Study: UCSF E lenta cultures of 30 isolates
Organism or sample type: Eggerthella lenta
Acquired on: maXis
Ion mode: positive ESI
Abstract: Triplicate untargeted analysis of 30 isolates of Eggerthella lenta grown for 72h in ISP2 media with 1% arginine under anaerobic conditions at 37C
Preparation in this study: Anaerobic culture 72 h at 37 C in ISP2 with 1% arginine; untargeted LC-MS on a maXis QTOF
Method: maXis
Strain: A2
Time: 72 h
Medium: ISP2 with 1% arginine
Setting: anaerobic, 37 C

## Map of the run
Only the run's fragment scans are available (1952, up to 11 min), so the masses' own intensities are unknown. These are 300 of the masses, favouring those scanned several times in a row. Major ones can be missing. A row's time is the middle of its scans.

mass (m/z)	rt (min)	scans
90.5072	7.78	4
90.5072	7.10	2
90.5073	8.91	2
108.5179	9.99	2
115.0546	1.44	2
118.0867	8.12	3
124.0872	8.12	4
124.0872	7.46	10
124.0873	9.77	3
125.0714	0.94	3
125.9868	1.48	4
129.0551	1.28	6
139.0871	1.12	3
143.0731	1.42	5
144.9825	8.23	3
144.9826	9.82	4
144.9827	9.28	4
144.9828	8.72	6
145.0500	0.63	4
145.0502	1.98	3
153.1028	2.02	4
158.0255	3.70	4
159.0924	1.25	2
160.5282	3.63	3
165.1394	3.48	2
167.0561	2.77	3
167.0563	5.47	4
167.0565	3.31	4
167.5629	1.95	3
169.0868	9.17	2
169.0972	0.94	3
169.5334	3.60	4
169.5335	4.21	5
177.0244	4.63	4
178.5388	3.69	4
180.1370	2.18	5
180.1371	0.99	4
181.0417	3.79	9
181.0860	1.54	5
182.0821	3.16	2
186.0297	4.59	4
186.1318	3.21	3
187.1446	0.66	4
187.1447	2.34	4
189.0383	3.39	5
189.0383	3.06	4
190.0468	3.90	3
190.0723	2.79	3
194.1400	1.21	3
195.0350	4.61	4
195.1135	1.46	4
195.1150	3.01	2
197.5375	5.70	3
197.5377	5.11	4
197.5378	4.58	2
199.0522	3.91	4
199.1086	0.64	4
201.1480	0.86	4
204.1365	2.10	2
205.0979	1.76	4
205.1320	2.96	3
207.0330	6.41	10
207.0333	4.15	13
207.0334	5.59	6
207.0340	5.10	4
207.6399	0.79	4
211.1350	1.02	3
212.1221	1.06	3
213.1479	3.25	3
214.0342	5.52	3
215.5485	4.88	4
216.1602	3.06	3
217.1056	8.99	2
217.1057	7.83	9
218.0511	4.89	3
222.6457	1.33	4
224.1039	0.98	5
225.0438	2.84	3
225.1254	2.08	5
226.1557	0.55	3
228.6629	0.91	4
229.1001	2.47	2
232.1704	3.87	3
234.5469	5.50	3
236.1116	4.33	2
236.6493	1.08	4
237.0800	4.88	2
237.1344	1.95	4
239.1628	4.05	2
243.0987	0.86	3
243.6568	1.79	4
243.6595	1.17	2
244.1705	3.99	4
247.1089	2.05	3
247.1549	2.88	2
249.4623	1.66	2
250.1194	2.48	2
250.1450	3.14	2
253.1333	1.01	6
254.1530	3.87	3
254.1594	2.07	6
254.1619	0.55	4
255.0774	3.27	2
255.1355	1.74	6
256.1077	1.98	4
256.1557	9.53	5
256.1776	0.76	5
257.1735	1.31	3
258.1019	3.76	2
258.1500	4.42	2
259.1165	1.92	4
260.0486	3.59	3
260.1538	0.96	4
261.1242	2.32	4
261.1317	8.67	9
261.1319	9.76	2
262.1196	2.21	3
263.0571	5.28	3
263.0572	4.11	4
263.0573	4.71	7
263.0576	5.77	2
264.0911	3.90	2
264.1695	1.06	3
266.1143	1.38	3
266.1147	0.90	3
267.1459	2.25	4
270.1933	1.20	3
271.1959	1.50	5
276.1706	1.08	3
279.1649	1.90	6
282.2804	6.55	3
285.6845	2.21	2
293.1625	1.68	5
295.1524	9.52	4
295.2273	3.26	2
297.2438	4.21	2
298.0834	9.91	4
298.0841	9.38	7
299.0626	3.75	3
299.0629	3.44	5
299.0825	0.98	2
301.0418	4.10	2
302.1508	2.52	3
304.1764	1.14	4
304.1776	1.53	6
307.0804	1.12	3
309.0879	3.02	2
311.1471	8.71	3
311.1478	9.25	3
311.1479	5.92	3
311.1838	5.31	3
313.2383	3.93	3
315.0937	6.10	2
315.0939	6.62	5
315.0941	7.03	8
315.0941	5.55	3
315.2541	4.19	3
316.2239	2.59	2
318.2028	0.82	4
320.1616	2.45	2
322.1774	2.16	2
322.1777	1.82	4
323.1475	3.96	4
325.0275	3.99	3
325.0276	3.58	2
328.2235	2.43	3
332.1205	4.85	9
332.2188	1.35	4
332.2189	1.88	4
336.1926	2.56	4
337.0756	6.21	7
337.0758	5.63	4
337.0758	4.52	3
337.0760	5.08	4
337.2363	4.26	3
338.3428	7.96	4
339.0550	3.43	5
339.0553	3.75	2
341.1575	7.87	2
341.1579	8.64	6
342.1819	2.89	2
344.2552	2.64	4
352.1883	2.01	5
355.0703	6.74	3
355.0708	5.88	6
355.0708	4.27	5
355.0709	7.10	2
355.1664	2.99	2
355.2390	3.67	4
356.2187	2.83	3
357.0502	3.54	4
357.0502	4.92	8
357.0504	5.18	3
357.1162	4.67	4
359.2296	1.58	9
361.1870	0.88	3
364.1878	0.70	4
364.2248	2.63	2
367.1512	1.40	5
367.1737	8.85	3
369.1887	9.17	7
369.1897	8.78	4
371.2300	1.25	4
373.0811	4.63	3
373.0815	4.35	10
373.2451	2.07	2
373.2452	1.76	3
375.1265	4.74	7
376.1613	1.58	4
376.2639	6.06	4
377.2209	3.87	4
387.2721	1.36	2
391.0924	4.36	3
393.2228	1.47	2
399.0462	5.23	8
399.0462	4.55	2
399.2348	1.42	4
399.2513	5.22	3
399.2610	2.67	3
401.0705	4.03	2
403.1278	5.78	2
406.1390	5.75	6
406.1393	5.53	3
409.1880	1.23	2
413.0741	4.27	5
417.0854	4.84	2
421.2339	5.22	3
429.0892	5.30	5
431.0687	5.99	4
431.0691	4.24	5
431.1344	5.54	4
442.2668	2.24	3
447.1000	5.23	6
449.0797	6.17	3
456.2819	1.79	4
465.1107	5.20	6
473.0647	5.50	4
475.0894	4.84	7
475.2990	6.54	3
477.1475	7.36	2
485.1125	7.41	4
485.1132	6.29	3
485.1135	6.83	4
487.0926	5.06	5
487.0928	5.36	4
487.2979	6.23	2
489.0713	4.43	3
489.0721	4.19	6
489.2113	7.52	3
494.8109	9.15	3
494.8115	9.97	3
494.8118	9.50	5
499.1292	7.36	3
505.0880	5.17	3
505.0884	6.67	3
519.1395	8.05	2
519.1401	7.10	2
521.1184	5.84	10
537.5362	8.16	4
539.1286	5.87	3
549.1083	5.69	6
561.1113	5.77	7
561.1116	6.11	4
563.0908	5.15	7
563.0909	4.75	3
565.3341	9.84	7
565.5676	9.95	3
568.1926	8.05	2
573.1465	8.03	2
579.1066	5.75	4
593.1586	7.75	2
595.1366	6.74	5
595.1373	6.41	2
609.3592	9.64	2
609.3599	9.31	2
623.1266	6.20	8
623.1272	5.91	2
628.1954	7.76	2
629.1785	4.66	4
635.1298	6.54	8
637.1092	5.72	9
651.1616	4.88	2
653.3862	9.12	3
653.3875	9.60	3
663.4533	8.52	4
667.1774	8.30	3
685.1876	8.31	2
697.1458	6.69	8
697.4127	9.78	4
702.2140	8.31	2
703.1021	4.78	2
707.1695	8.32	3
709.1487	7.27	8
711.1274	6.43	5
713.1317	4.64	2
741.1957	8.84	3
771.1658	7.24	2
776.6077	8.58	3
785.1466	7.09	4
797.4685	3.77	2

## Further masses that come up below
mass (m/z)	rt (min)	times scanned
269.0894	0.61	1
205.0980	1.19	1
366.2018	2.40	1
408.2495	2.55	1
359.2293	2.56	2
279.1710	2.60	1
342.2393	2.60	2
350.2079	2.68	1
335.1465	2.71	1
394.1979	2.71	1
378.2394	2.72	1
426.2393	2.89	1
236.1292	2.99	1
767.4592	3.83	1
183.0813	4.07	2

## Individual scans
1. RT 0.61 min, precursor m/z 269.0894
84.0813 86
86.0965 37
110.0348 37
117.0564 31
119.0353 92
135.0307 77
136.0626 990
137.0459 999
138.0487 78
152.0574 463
Likely Inosine, O=c1nc[nH]c2c1ncn2C1OC(CO)C(O)C1O (C10H12N4O5, [M+H]+). Class: Purine nucleosides.
Chance of each structure for C10H12N4O5 [M+H]+:
  Inosine, O=c1nc[nH]c2c1ncn2C1OC(CO)C(O)C1O: 0.85
  none of these: 0.15
Peaks:
  152.0574: C7H8N2O2+•
  137.0459: C5H5N4O+ (piece *n1cnc2c(=O)nc[nH]c21)
  136.0626: C7H8N2O+•
  135.0307: C5H3N4O+ (piece *n1cnc2c(=O)nc[nH]c21)
  119.0353: C5H3N4+ loss of C5H10O5
  84.0813: C5H10N+ loss of C5H3N3O5

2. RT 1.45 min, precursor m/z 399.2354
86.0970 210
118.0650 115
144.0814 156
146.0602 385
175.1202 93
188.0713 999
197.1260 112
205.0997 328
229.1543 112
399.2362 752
Tentatively Pyroglutamylisoleucylarginine, CCC(C)C(NC(=O)C1CCC(=O)N1)C(=O)NC(CCCN=C(N)N)C(=O)O or a related isomer (C17H30N6O5, [M+H]+).
Peaks:
  399.2362: C17H31N6O5+ (precursor)
  229.1543: C11H21N2O3+ loss of C6H10N4O2
  197.1260: C5H17N4O4+
  188.0713: C11H10NO2+
  146.0602: C9H8NO+
  144.0814: C10H10N+
  118.0650: C8H8N+
  86.0970: C5H12N+

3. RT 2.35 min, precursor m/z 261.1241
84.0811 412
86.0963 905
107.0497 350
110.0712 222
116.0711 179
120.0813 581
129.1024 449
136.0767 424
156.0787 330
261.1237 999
cyclo(tyrosyl-prolyl), O=C1NC(Cc2ccc(O)cc2)C(=O)N2CCCC12 or a close isomer (C14H16N2O3, [M+H]+).
Chance of each structure for C14H16N2O3 [M+H]+:
  cyclo(tyrosyl-prolyl), O=C1NC(Cc2ccc(O)cc2)C(=O)N2CCCC12: 0.49
  none of these: 0.51
Peaks:
  261.1237: C14H17N2O3+ (precursor)
  136.0767: C8H10NO+ loss of C6H7NO2
  129.1024: C6H13N2O+ loss of C8H4O2
  120.0813: C8H10N+ loss of C6H7NO3
  116.0711: C5H10NO2+ loss of C9H7NO
  107.0497: C7H7O+ loss of C7H10N2O2
  86.0963: C5H12N+ loss of C9H5NO3
  84.0811: C5H10N+ loss of C9H7NO3

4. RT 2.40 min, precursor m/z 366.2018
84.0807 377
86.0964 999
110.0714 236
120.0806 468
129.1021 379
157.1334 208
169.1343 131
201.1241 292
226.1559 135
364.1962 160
Tentatively Leu-Phe-Ser, CC(C)CC(N)C(=O)NC(Cc1ccccc1)C(=O)NC(CO)C(=O)O or a related isomer (C18H27N3O5, [M+H]+).
Peaks:
  226.1559: C11H20N3O2+ loss of C7H8O3
  201.1241: C9H17N2O3+ loss of C9H11NO2
  169.1343: C9H17N2O+ loss of C9H11NO4
  157.1334: C8H17N2O+
  129.1021: C6H13N2O+
  120.0806: C8H10N+
  110.0714: C5H8N3+
  86.0964: C5H12N+
  84.0807: C5H10N+

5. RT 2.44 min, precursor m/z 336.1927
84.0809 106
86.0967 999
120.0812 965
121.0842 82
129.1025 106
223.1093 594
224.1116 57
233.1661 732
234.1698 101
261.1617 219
Tentatively Leu-Phe-Gly, CC(C)CC(N)C(=O)NC(Cc1ccccc1)C(=O)NCC(=O)O or a related isomer (C17H25N3O4, [M+H]+).
Chance of each structure for C17H25N3O4 [M+H]+:
  Leu-Phe-Gly, CC(C)CC(N)C(=O)NC(Cc1ccccc1)C(=O)NCC(=O)O: 0.38
  Ile-Phe-Gly, CCC(C)C(N)C(=O)NC(Cc1ccccc1)C(=O)NCC(=O)O: 0.07
  none of these: 0.55
Peaks:
  261.1617: C15H21N2O2+ loss of C2H5NO2
  233.1661: C14H21N2O+ loss of C3H5NO3
  223.1093: C11H15N2O3+ loss of C6H11NO
  129.1025: C6H13N2O+
  120.0812: C8H10N+
  86.0967: C5H12N+
  84.0809: C5H10N+

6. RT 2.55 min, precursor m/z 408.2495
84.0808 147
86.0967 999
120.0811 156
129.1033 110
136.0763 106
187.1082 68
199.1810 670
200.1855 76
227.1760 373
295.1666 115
Likely Leu-Leu-Tyr, CC(C)CC(N)C(=O)NC(CC(C)C)C(=O)NC(Cc1ccc(O)cc1)C(=O)O or a close isomer (C21H33N3O5, [M+H]+).
Chance of each structure for C21H33N3O5 [M+H]+:
  Leu-Leu-Tyr, CC(C)CC(N)C(=O)NC(CC(C)C)C(=O)NC(Cc1ccc(O)cc1)C(=O)O: 0.07
  Leu-Ile-Tyr, CCC(C)C(NC(=O)C(N)CC(C)C)C(=O)NC(Cc1ccc(O)cc1)C(=O)O: 0.05
  Ile-Leu-Tyr, CCC(C)C(N)C(=O)NC(CC(C)C)C(=O)NC(Cc1ccc(O)cc1)C(=O)O: 0.03
  none of these: 0.85
Peaks:
  295.1666: C15H23N2O4+ loss of C6H11NO
  227.1760: C12H23N2O2+ loss of C9H11NO3
  199.1810: C11H23N2O+
  187.1082: C8H15N2O3+
  136.0763: C8H10NO+
  129.1033: C6H13N2O+
  120.0811: C8H10N+
  86.0967: C5H12N+
  84.0808: C5H10N+

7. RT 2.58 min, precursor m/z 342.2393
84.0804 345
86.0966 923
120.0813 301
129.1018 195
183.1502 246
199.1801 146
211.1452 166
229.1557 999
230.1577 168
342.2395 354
Likely diprotin A, CCC(C)C(N)C(=O)N1CCCC1C(=O)NC(C(=O)O)C(C)CC or a close isomer (C17H31N3O4, [M+H]+). Class: Carboxylic acids and derivatives.
Chance of each structure for C17H31N3O4 [M+H]+:
  diprotin A, CCC(C)C(N)C(=O)N1CCCC1C(=O)NC(C(=O)O)C(C)CC: 0.31
  Leu-Pro-Ile, CCC(C)C(NC(=O)C1CCCN1C(=O)C(N)CC(C)C)C(=O)O: 0.06
  Ile-Pro-Leu, CCC(C)C(N)C(=O)N1CCCC1C(=O)NC(CC(C)C)C(=O)O: 0.04
  Leu-Pro-Leu, CC(C)CC(N)C(=O)N1CCCC1C(=O)NC(CC(C)C)C(=O)O: 0.03
  none of these: 0.56
Peaks:
  342.2395: C17H32N3O4+ (precursor)
  229.1557: C11H21N2O3+ loss of C6H11NO
  211.1452: C11H19N2O2+ loss of C6H13NO2
  199.1801: C11H23N2O+ loss of C6H9NO3
  183.1502: C10H19N2O+ loss of C7H13NO3
  129.1018: C6H13N2O+
  120.0813: C8H10N+
  86.0966: C5H12N+
  84.0804: C5H10N+

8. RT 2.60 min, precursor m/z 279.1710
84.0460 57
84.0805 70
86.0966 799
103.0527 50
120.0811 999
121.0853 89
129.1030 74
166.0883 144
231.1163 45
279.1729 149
Formula C15H22N2O3, ion [M+H]+. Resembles H-Leu-Phe-OH (CC(C)CC(N)C(=O)NC(Cc1ccccc1)C(=O)O) but not peak for peak; possibly an isomer.
Peaks:
  279.1729: C15H23N2O3+ (precursor)
  120.0811: C8H10N+ loss of C7H13NO3
  86.0966: C5H12N+ loss of C10H11NO3
  84.0805: C5H10N+ loss of C10H13NO3

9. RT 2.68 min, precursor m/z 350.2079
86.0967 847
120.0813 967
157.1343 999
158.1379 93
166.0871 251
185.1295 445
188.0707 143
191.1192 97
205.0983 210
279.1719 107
Tentatively Ala-Leu-Phe, CC(C)CC(NC(=O)C(C)N)C(=O)NC(Cc1ccccc1)C(=O)O or a related isomer (C18H27N3O4, [M+H]+). Class: Polypeptides.
Chance of each structure for C18H27N3O4 [M+H]+:
  Ala-Leu-Phe, CC(C)CC(NC(=O)C(C)N)C(=O)NC(Cc1ccccc1)C(=O)O: 0.40
  Ala-Ile-Phe, CCC(C)C(NC(=O)C(C)N)C(=O)NC(Cc1ccccc1)C(=O)O: 0.04
  Ala-Phe-Leu, CC(C)CC(NC(=O)C(Cc1ccccc1)NC(=O)C(C)N)C(=O)O: 0.03
  none of these: 0.53
Peaks:
  279.1719: C15H23N2O3+ loss of C3H5NO
  205.0983: C11H13N2O2+ loss of C7H15NO2
  191.1192: C11H15N2O+ loss of C7H13NO3
  188.0707: C11H10NO2+ loss of C7H18N2O2
  185.1295: C9H17N2O2+ loss of C9H11NO2
  166.0871: C9H12NO2+ loss of C9H16N2O2
  157.1343: C8H17N2O+ loss of C10H11NO3
  120.0813: C8H10N+
  86.0967: C5H12N+

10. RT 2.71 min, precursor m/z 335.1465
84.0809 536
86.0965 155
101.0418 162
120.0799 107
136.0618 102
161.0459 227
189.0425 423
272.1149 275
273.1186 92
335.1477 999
[M+H]+ of C14H26N2O3S2; best candidate, uncertain: Lipoyllysine, NC(CCCCNC(=O)CCCCC1CCSS1)C(=O)O.
Chance of each structure for C14H26N2O3S2 [M+H]+:
  Lipoyllysine, NC(CCCCNC(=O)CCCCC1CCSS1)C(=O)O: 0.56
  none of these: 0.44
Peaks:
  335.1477: C14H27N2O3S2+ (precursor)
  272.1149: C13H22NOS2+ loss of CH5NO2
  161.0459: C7H13S2+ loss of C7H14N2O3
  101.0418: C5H9S+
  86.0965: C5H12N+
  84.0809: C5H10N+

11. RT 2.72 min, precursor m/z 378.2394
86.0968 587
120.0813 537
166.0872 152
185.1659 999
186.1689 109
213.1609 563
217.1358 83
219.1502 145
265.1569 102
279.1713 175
Tentatively Val-Leu-Phe, CC(C)CC(NC(=O)C(N)C(C)C)C(=O)NC(Cc1ccccc1)C(=O)O or a related isomer (C20H31N3O4, [M+H]+).
Peaks:
  279.1713: C15H23N2O3+ loss of C5H9NO
  265.1569: C14H21N2O3+ loss of C6H11NO
  219.1502: C13H19N2O+ loss of C7H13NO3
  213.1609: C11H21N2O2+ loss of C9H11NO2
  185.1659: C10H21N2O+ loss of C10H11NO3
  166.0872: C9H12NO2+
  120.0813: C8H10N+
  86.0968: C5H12N+

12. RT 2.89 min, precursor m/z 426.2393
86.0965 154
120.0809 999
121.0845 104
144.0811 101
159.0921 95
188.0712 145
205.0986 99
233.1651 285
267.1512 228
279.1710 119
Tentatively Leu-Phe-Phe, CC(C)CC(N)C(=O)NC(Cc1ccccc1)C(=O)NC(Cc1ccccc1)C(=O)O or a related isomer (C24H31N3O4, [M+H]+). Class: Polypeptides.
Chance of each structure for C24H31N3O4 [M+H]+:
  Leu-Phe-Phe, CC(C)CC(N)C(=O)NC(Cc1ccccc1)C(=O)NC(Cc1ccccc1)C(=O)O: 0.16
  Phe-Leu-Phe, CC(C)CC(NC(=O)C(N)Cc1ccccc1)C(=O)NC(Cc1ccccc1)C(=O)O: 0.06
  Ile-Phe-Phe, CCC(C)C(N)C(=O)NC(Cc1ccccc1)C(=O)NC(Cc1ccccc1)C(=O)O: 0.03
  none of these: 0.75
Peaks:
  279.1710: C15H23N2O3+ loss of C9H9NO
  267.1512: C17H19N2O+ loss of C7H13NO3
  233.1651: C14H21N2O+ loss of C10H11NO3
  205.0986: C11H13N2O2+
  188.0712: C11H10NO2+
  159.0921: C10H11N2+
  144.0811: C10H10N+
  120.0809: C8H10N+
  86.0965: C5H12N+

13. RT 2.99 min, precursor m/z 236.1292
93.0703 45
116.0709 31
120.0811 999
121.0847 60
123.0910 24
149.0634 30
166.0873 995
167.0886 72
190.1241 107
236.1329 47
[M+H]+, C13H17NO3, CCCC(=O)NC(Cc1ccccc1)C(=O)O, Phe-C4:0 [level 2].
Peaks:
  190.1241: C12H16NO+ loss of CH2O2
  166.0873: C9H12NO2+ (piece *NC(Cc1ccccc1)C(=O)O)
  120.0811: C8H10N+ phenylalanine immonium
  93.0703: C7H9+ (piece *Cc1ccccc1)

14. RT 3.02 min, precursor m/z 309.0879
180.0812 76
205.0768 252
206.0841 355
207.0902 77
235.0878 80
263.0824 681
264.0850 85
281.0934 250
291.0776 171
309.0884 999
[M+H]+ of C17H12N2O4; best candidate, uncertain: Flazin, O=C(O)c1cc2c([nH]c3ccccc32)c(-c2ccc(CO)o2)n1.
Chance of each structure for C17H12N2O4 [M+H]+:
  Flazin, O=C(O)c1cc2c([nH]c3ccccc32)c(-c2ccc(CO)o2)n1: 0.52
  O=C1c2ncccc2-c2[nH]c(=O)c3cc(CO)c(CO)cc3c21: 0.03
  none of these: 0.45
Peaks:
  309.0884: C17H13N2O4+ (precursor)
  291.0776: C17H11N2O3+ loss of H2O
  281.0934: C16H13N2O3+ loss of CO
  263.0824: C16H11N2O2+ loss of CH2O2
  235.0878: C15H11N2O+ loss of C2H2O3
  206.0841: C14H10N2+•
  205.0768: C14H9N2+ loss of C3H4O4
  180.0812: C13H10N+ loss of C4H3NO4

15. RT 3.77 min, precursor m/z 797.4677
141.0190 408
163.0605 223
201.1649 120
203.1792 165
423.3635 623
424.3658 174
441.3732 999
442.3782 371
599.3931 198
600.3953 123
Tentatively Soyasaponin III, CC1(C)CC(O)C2(C)CCC3(C)C(=CCC4C5(C)CCC(OC6OC(C(=O)O)C(O)C(O)C6OC6OC(CO)C(O)C(O)C6O)C(C)(CO)C5CCC43C)C2C1 or a related isomer (C42H68O14, [M+H]+). Class: Prenol lipids.
Peaks:
  599.3931: C36H55O7+ loss of C6H14O7
  441.3732: C30H49O2+
  423.3635: C30H47O+
  203.1792: C15H23+
  201.1649: C15H21+
  163.0605: C6H11O5+
  141.0190: C6H5O4+

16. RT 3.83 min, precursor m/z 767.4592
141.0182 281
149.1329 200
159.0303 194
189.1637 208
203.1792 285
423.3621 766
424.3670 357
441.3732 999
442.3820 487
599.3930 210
Likely Soyasaponin IV, CC1(C)CC(O)C2(C)CCC3(C)C(=CCC4C5(C)CCC(OC6OC(C(=O)O)C(O)C(O)C6OC6OCC(O)C(O)C6O)C(C)(CO)C5CCC43C)C2C1 or a close isomer (C41H66O13, [M+H]+).
Chance of each structure for C41H66O13 [M+H]+:
  Soyasaponin IV, CC1(C)CC(O)C2(C)CCC3(C)C(=CCC4C5(C)CCC(OC6OC(C(=O)O)C(O)C(O)C6OC6OCC(O)C(O)C6O)C(C)(CO)C5CCC43C)C2C1: 0.30
  CC1(C)CC(O)C2(C)CCC3(C)C(=CCC4C5(C)CCC(OC6OC(C(=O)O)C(O)C(O)C6OC6OC(CO)C(O)C6O)C(C)(CO)C5CCC43C)C2C1: 0.05
  none of these: 0.65
Peaks:
  599.3930: C36H55O7+ loss of C5H12O6
  442.3820: C30H50O2+•
  441.3732: C30H49O2+
  423.3621: C30H47O+
  203.1792: C15H23+
  189.1637: C14H21+
  149.1329: C11H17+
  141.0182: C6H5O4+

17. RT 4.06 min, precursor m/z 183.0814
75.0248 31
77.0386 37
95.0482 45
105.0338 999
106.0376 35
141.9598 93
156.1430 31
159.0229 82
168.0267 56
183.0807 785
[M+H]+ of C13H10O; best candidate, uncertain: Benzophenone, O=C(c1ccccc1)c1ccccc1. Class: Benzene and substituted derivatives.
Chance of each structure for C13H10O [M+H]+:
  Benzophenone, O=C(c1ccccc1)c1ccccc1: 0.57
  none of these: 0.43
Peaks:
  183.0807: C13H11O+ (precursor)
  105.0338: C7H5O+ loss of C6H6

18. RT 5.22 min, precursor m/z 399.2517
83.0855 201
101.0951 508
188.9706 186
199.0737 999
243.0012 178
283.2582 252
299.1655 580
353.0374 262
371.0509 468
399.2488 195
[M+H]+ of C18H39O7P; best candidate, uncertain: Tri(butoxyethyl)phosphate, CCCCOCCOP(=O)(OCCOCCCC)OCCOCCCC. Some main peaks are unassigned, so the spectrum may be mixed.

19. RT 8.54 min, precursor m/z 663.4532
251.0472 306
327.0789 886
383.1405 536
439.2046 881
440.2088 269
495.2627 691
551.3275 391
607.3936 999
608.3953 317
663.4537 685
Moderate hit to Tris(2,4-di-tert-butylphenyl)phosphate, CC(C)(C)c1ccc(OP(=O)(Oc2ccc(C(C)(C)C)cc2C(C)(C)C)Oc2ccc(C(C)(C)C)cc2C(C)(C)C)c(C(C)(C)C)c1; C42H63O4P as [M+H]+. The formula is firmer than the structure. Class: Organic acids and derivatives / Organic phosphoric acids and derivatives.
Peaks:
  663.4537: C42H64O4P+ (precursor)
  607.3936: C38H56O4P+ loss of C4H8
  551.3275: C34H48O4P+ loss of C8H16
  439.2046: C26H32O4P+
  383.1405: C22H24O4P+
  327.0789: C18H16O4P+

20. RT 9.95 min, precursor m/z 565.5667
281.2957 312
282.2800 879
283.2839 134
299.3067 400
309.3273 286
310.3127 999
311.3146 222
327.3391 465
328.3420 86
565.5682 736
Likely N-[2-(hexadecanoylamino)ethyl]octadecanamide, CCCCCCCCCCCCCCCCCC(=O)NCCNC(=O)CCCCCCCCCCCCCCC or a close isomer (C36H72N2O2, [M+H]+).
Peaks:
  565.5682: C36H73N2O2+ (precursor)
  327.3391: C20H43N2O+
  310.3127: C20H40NO+
  309.3273: C20H41N2+
  299.3067: C18H39N2O+
  282.2800: C18H36NO+
  281.2957: C18H37N2+

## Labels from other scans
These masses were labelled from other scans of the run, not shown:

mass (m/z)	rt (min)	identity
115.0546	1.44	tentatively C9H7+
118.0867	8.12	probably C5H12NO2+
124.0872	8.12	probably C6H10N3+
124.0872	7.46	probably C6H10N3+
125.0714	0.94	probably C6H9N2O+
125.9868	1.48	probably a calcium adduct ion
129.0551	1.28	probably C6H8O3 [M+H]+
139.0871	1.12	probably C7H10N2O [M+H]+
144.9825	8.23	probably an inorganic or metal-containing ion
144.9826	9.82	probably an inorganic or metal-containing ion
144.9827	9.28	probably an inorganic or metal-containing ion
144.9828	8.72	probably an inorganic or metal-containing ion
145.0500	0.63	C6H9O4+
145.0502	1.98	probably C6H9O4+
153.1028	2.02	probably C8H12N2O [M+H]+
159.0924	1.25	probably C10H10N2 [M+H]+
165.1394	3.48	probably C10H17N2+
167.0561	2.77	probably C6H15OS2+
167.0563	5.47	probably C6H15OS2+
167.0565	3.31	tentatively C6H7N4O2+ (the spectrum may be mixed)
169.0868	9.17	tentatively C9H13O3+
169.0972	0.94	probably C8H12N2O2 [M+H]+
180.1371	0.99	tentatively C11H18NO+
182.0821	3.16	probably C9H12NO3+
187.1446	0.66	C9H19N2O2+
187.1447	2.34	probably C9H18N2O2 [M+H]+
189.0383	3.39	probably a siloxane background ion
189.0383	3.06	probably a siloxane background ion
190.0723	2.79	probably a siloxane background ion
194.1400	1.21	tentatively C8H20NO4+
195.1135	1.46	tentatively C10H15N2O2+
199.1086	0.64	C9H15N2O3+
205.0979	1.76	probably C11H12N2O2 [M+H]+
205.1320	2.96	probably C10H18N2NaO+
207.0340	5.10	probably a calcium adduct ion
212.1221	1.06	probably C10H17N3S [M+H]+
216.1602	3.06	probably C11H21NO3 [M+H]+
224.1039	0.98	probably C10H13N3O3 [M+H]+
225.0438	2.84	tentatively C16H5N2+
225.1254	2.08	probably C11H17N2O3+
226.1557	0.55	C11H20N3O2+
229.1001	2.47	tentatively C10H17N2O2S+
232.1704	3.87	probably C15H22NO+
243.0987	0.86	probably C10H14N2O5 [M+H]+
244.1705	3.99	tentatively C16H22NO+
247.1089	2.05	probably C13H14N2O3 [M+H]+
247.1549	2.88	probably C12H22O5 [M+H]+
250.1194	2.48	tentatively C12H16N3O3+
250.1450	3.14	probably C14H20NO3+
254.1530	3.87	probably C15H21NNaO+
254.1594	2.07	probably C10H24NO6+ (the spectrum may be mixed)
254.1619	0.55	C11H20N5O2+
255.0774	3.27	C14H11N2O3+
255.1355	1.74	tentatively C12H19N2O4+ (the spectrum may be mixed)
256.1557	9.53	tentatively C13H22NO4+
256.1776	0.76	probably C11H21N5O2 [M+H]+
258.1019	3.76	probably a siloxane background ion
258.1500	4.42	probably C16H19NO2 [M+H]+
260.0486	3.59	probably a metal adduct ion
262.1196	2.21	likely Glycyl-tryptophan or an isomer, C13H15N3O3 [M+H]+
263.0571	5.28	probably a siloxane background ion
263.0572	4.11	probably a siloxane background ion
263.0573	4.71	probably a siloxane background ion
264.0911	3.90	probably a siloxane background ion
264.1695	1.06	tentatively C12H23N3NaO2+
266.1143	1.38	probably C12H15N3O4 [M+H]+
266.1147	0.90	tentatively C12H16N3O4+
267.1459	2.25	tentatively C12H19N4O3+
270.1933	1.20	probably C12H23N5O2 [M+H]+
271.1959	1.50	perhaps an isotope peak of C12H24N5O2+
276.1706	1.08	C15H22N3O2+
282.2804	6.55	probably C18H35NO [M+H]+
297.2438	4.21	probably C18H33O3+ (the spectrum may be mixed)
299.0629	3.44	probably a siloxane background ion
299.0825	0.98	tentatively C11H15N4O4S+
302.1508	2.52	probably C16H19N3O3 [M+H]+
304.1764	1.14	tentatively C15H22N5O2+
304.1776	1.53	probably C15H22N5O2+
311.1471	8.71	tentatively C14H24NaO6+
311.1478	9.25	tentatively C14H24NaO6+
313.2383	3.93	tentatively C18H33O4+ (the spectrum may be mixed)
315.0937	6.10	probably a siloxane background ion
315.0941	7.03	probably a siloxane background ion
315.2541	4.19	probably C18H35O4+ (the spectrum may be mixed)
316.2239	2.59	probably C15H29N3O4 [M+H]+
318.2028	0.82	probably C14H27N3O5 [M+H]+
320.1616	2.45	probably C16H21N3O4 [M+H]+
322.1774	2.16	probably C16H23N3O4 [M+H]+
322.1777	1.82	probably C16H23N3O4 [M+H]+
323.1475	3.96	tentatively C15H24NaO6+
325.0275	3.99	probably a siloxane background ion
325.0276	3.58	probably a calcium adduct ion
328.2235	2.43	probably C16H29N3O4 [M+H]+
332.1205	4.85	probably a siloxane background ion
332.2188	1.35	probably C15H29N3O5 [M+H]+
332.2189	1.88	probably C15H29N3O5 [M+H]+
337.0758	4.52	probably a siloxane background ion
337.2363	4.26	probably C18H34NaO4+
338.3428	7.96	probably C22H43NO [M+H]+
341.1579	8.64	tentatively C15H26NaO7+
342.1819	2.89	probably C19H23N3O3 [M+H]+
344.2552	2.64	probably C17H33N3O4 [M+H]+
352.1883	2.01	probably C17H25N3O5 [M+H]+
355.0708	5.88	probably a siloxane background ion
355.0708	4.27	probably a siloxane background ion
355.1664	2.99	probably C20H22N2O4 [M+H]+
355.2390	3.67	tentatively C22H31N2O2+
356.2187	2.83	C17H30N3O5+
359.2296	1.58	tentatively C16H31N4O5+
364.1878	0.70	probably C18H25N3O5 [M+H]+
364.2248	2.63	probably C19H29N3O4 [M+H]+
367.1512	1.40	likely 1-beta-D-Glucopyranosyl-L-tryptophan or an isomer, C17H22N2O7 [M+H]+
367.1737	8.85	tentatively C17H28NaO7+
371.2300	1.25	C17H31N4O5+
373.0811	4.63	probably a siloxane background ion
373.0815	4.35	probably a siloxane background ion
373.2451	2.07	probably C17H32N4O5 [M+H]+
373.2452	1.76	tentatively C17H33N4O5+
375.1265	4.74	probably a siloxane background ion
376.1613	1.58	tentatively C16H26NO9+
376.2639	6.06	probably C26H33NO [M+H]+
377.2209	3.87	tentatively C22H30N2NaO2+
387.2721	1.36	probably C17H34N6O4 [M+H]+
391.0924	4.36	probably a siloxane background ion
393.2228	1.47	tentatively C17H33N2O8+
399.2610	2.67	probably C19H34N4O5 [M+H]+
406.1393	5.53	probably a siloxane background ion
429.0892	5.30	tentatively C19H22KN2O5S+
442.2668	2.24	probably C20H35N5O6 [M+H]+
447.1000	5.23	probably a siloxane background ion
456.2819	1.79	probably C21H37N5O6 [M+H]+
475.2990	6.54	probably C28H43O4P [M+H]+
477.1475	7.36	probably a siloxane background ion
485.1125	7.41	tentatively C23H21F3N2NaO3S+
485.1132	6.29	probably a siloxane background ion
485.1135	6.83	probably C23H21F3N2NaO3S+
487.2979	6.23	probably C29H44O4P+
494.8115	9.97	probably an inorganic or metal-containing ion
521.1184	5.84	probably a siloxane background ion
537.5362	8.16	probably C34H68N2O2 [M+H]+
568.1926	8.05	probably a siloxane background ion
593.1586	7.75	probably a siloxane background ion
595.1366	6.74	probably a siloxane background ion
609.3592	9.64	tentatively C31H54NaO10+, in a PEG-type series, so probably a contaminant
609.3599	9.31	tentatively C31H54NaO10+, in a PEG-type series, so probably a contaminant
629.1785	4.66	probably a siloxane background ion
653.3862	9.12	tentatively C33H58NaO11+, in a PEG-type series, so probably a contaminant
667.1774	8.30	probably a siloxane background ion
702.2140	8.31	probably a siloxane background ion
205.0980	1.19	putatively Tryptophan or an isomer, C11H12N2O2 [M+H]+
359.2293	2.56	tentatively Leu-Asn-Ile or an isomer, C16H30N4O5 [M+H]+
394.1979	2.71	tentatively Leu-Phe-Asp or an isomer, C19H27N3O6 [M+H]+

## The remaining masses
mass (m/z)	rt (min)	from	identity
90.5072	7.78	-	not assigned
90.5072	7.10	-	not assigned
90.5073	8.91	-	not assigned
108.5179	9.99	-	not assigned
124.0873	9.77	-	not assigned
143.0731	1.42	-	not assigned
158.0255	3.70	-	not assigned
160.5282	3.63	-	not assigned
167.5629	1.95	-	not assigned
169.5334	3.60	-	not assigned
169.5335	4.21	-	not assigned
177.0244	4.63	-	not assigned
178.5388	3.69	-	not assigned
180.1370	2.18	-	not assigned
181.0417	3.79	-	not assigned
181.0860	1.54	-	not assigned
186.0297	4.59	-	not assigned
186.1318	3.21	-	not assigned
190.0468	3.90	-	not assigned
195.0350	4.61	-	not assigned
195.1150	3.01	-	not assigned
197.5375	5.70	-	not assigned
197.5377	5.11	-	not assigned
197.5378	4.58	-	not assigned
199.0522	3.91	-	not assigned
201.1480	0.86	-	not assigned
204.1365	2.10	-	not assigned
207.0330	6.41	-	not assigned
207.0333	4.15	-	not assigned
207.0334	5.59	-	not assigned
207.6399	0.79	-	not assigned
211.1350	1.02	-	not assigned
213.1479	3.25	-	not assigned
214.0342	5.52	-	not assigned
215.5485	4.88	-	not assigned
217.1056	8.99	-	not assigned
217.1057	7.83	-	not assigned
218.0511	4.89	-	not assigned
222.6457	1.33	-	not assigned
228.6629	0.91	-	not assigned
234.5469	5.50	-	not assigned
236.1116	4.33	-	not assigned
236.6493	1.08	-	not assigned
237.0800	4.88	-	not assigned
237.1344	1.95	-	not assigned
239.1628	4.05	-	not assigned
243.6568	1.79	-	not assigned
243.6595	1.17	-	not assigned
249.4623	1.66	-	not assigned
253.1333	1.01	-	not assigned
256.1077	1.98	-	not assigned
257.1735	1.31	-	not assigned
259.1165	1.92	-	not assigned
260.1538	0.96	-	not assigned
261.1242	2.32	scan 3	cyclo(tyrosyl-prolyl) or an isomer, C14H16N2O3 [M+H]+
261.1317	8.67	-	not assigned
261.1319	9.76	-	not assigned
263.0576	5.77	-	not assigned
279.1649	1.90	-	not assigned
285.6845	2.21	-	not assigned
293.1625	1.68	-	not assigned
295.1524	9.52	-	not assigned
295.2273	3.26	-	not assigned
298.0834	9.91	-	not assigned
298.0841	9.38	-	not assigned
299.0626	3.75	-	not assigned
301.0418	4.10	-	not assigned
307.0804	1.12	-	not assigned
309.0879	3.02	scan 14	tentatively Flazin, C17H12N2O4 [M+H]+
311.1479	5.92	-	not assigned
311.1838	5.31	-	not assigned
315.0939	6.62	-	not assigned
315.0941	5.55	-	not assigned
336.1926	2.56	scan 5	tentatively Leu-Phe-Gly or an isomer, C17H25N3O4 [M+H]+
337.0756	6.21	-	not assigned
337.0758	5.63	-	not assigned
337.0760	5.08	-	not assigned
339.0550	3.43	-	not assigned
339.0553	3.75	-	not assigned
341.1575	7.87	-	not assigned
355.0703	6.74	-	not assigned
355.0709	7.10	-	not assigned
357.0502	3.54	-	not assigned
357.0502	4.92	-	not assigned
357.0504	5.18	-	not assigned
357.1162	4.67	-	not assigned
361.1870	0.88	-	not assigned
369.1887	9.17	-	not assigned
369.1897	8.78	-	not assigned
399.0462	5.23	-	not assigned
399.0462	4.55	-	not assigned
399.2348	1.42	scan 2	tentatively Pyroglutamylisoleucylarginine or an isomer, C17H30N6O5 [M+H]+
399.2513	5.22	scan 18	tentatively Tri(butoxyethyl)phosphate, C18H39O7P [M+H]+ (the spectrum may be mixed), usually a lab contaminant
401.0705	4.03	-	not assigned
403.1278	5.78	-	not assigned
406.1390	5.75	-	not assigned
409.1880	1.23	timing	probably [2M+H]+ of the molecule that gives 205.0980 (putatively Tryptophan or an isomer)
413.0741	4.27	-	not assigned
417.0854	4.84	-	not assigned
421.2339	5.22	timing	probably [M+Na]+ of the molecule that gives 399.2513 (tentatively Tri(butoxyethyl)phosphate), usually a lab contaminant
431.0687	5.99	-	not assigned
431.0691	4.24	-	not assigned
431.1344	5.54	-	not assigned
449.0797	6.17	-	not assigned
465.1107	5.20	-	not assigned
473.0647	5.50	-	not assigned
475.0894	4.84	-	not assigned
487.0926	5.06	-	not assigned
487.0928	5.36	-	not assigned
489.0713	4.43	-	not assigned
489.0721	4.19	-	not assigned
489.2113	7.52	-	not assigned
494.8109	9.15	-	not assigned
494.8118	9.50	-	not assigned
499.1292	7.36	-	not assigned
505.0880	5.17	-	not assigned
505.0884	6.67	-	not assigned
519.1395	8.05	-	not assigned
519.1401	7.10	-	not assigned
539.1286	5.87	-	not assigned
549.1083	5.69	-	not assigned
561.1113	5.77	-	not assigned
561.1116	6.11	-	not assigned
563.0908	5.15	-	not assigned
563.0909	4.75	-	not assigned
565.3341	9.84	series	likely a PEG-type polymer or detergent, in a series 44.026 Da apart in neutral mass
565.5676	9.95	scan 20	likely N-[2-(hexadecanoylamino)ethyl]octadecanamide or an isomer, C36H72N2O2 [M+H]+, usually a lab contaminant
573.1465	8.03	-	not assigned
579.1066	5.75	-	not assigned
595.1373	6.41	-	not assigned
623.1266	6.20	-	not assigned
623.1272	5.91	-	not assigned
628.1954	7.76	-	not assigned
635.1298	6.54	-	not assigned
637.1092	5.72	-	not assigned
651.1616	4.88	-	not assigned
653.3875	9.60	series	likely a PEG-type polymer or detergent, in a series 44.026 Da apart in neutral mass
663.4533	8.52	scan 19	tentatively Tris(2,4-di-tert-butylphenyl)phosphate or an isomer, C42H63O4P [M+H]+, usually a lab contaminant
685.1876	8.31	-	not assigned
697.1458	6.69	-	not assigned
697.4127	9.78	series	likely a PEG-type polymer or detergent, in a series 44.026 Da apart in neutral mass
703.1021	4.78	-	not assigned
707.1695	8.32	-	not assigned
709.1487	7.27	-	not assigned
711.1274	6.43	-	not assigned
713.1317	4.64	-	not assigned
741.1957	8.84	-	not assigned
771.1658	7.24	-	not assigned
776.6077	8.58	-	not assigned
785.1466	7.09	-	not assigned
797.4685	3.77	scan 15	tentatively Soyasaponin III or an isomer, C42H68O14 [M+H]+
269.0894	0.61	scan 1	likely Inosine, C10H12N4O5 [M+H]+
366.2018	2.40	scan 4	tentatively Leu-Phe-Ser or an isomer, C18H27N3O5 [M+H]+
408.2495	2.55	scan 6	likely Leu-Leu-Tyr or an isomer, C21H33N3O5 [M+H]+
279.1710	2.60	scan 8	tentatively H-Leu-Phe-OH or an isomer, C15H22N2O3 [M+H]+
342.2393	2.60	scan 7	likely diprotin A or an isomer, C17H31N3O4 [M+H]+
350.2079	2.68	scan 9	tentatively Ala-Leu-Phe or an isomer, C18H27N3O4 [M+H]+
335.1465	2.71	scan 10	tentatively Lipoyllysine, C14H26N2O3S2 [M+H]+
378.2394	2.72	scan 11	tentatively Val-Leu-Phe or an isomer, C20H31N3O4 [M+H]+
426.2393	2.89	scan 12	tentatively Leu-Phe-Phe or an isomer, C24H31N3O4 [M+H]+
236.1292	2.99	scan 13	putatively Phe-C4:0, C13H17NO3 [M+H]+
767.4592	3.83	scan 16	likely Soyasaponin IV or an isomer, C41H66O13 [M+H]+
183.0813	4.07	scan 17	tentatively Benzophenone, C13H10O [M+H]+, usually a lab contaminant

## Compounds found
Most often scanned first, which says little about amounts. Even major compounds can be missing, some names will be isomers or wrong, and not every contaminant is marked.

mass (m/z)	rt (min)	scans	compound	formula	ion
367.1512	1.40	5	likely 1-beta-D-Glucopyranosyl-L-tryptophan or an isomer	C17H22N2O7	[M+H]+
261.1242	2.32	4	cyclo(tyrosyl-prolyl) or an isomer	C14H16N2O3	[M+H]+
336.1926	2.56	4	tentatively Leu-Phe-Gly or an isomer	C17H25N3O4	[M+H]+
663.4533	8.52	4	tentatively Tris(2,4-di-tert-butylphenyl)phosphate or an isomer, usually a lab contaminant	C42H63O4P	[M+H]+
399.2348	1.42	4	tentatively Pyroglutamylisoleucylarginine or an isomer	C17H30N6O5	[M+H]+
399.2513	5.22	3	tentatively Tri(butoxyethyl)phosphate (the spectrum may be mixed), usually a lab contaminant	C18H39O7P	[M+H]+
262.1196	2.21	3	likely Glycyl-tryptophan or an isomer	C13H15N3O3	[M+H]+
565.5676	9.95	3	likely N-[2-(hexadecanoylamino)ethyl]octadecanamide or an isomer, usually a lab contaminant	C36H72N2O2	[M+H]+
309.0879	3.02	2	tentatively Flazin	C17H12N2O4	[M+H]+
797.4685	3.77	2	tentatively Soyasaponin III or an isomer	C42H68O14	[M+H]+
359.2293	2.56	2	tentatively Leu-Asn-Ile or an isomer	C16H30N4O5	[M+H]+
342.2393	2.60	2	likely diprotin A or an isomer	C17H31N3O4	[M+H]+
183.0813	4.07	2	tentatively Benzophenone, usually a lab contaminant	C13H10O	[M+H]+
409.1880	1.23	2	putatively Tryptophan or an isomer	C11H12N2O2	probably [2M+H]+
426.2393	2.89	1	tentatively Leu-Phe-Phe or an isomer	C24H31N3O4	[M+H]+
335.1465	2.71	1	tentatively Lipoyllysine	C14H26N2O3S2	[M+H]+
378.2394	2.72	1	tentatively Val-Leu-Phe or an isomer	C20H31N3O4	[M+H]+
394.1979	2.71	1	tentatively Leu-Phe-Asp or an isomer	C19H27N3O6	[M+H]+
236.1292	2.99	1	putatively Phe-C4:0	C13H17NO3	[M+H]+
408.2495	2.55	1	likely Leu-Leu-Tyr or an isomer	C21H33N3O5	[M+H]+
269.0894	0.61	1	likely Inosine	C10H12N4O5	[M+H]+
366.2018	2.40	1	tentatively Leu-Phe-Ser or an isomer	C18H27N3O5	[M+H]+
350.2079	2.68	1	tentatively Ala-Leu-Phe or an isomer	C18H27N3O4	[M+H]+
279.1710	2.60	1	tentatively H-Leu-Phe-OH or an isomer	C15H22N2O3	[M+H]+
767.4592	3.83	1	likely Soyasaponin IV or an isomer	C41H66O13	[M+H]+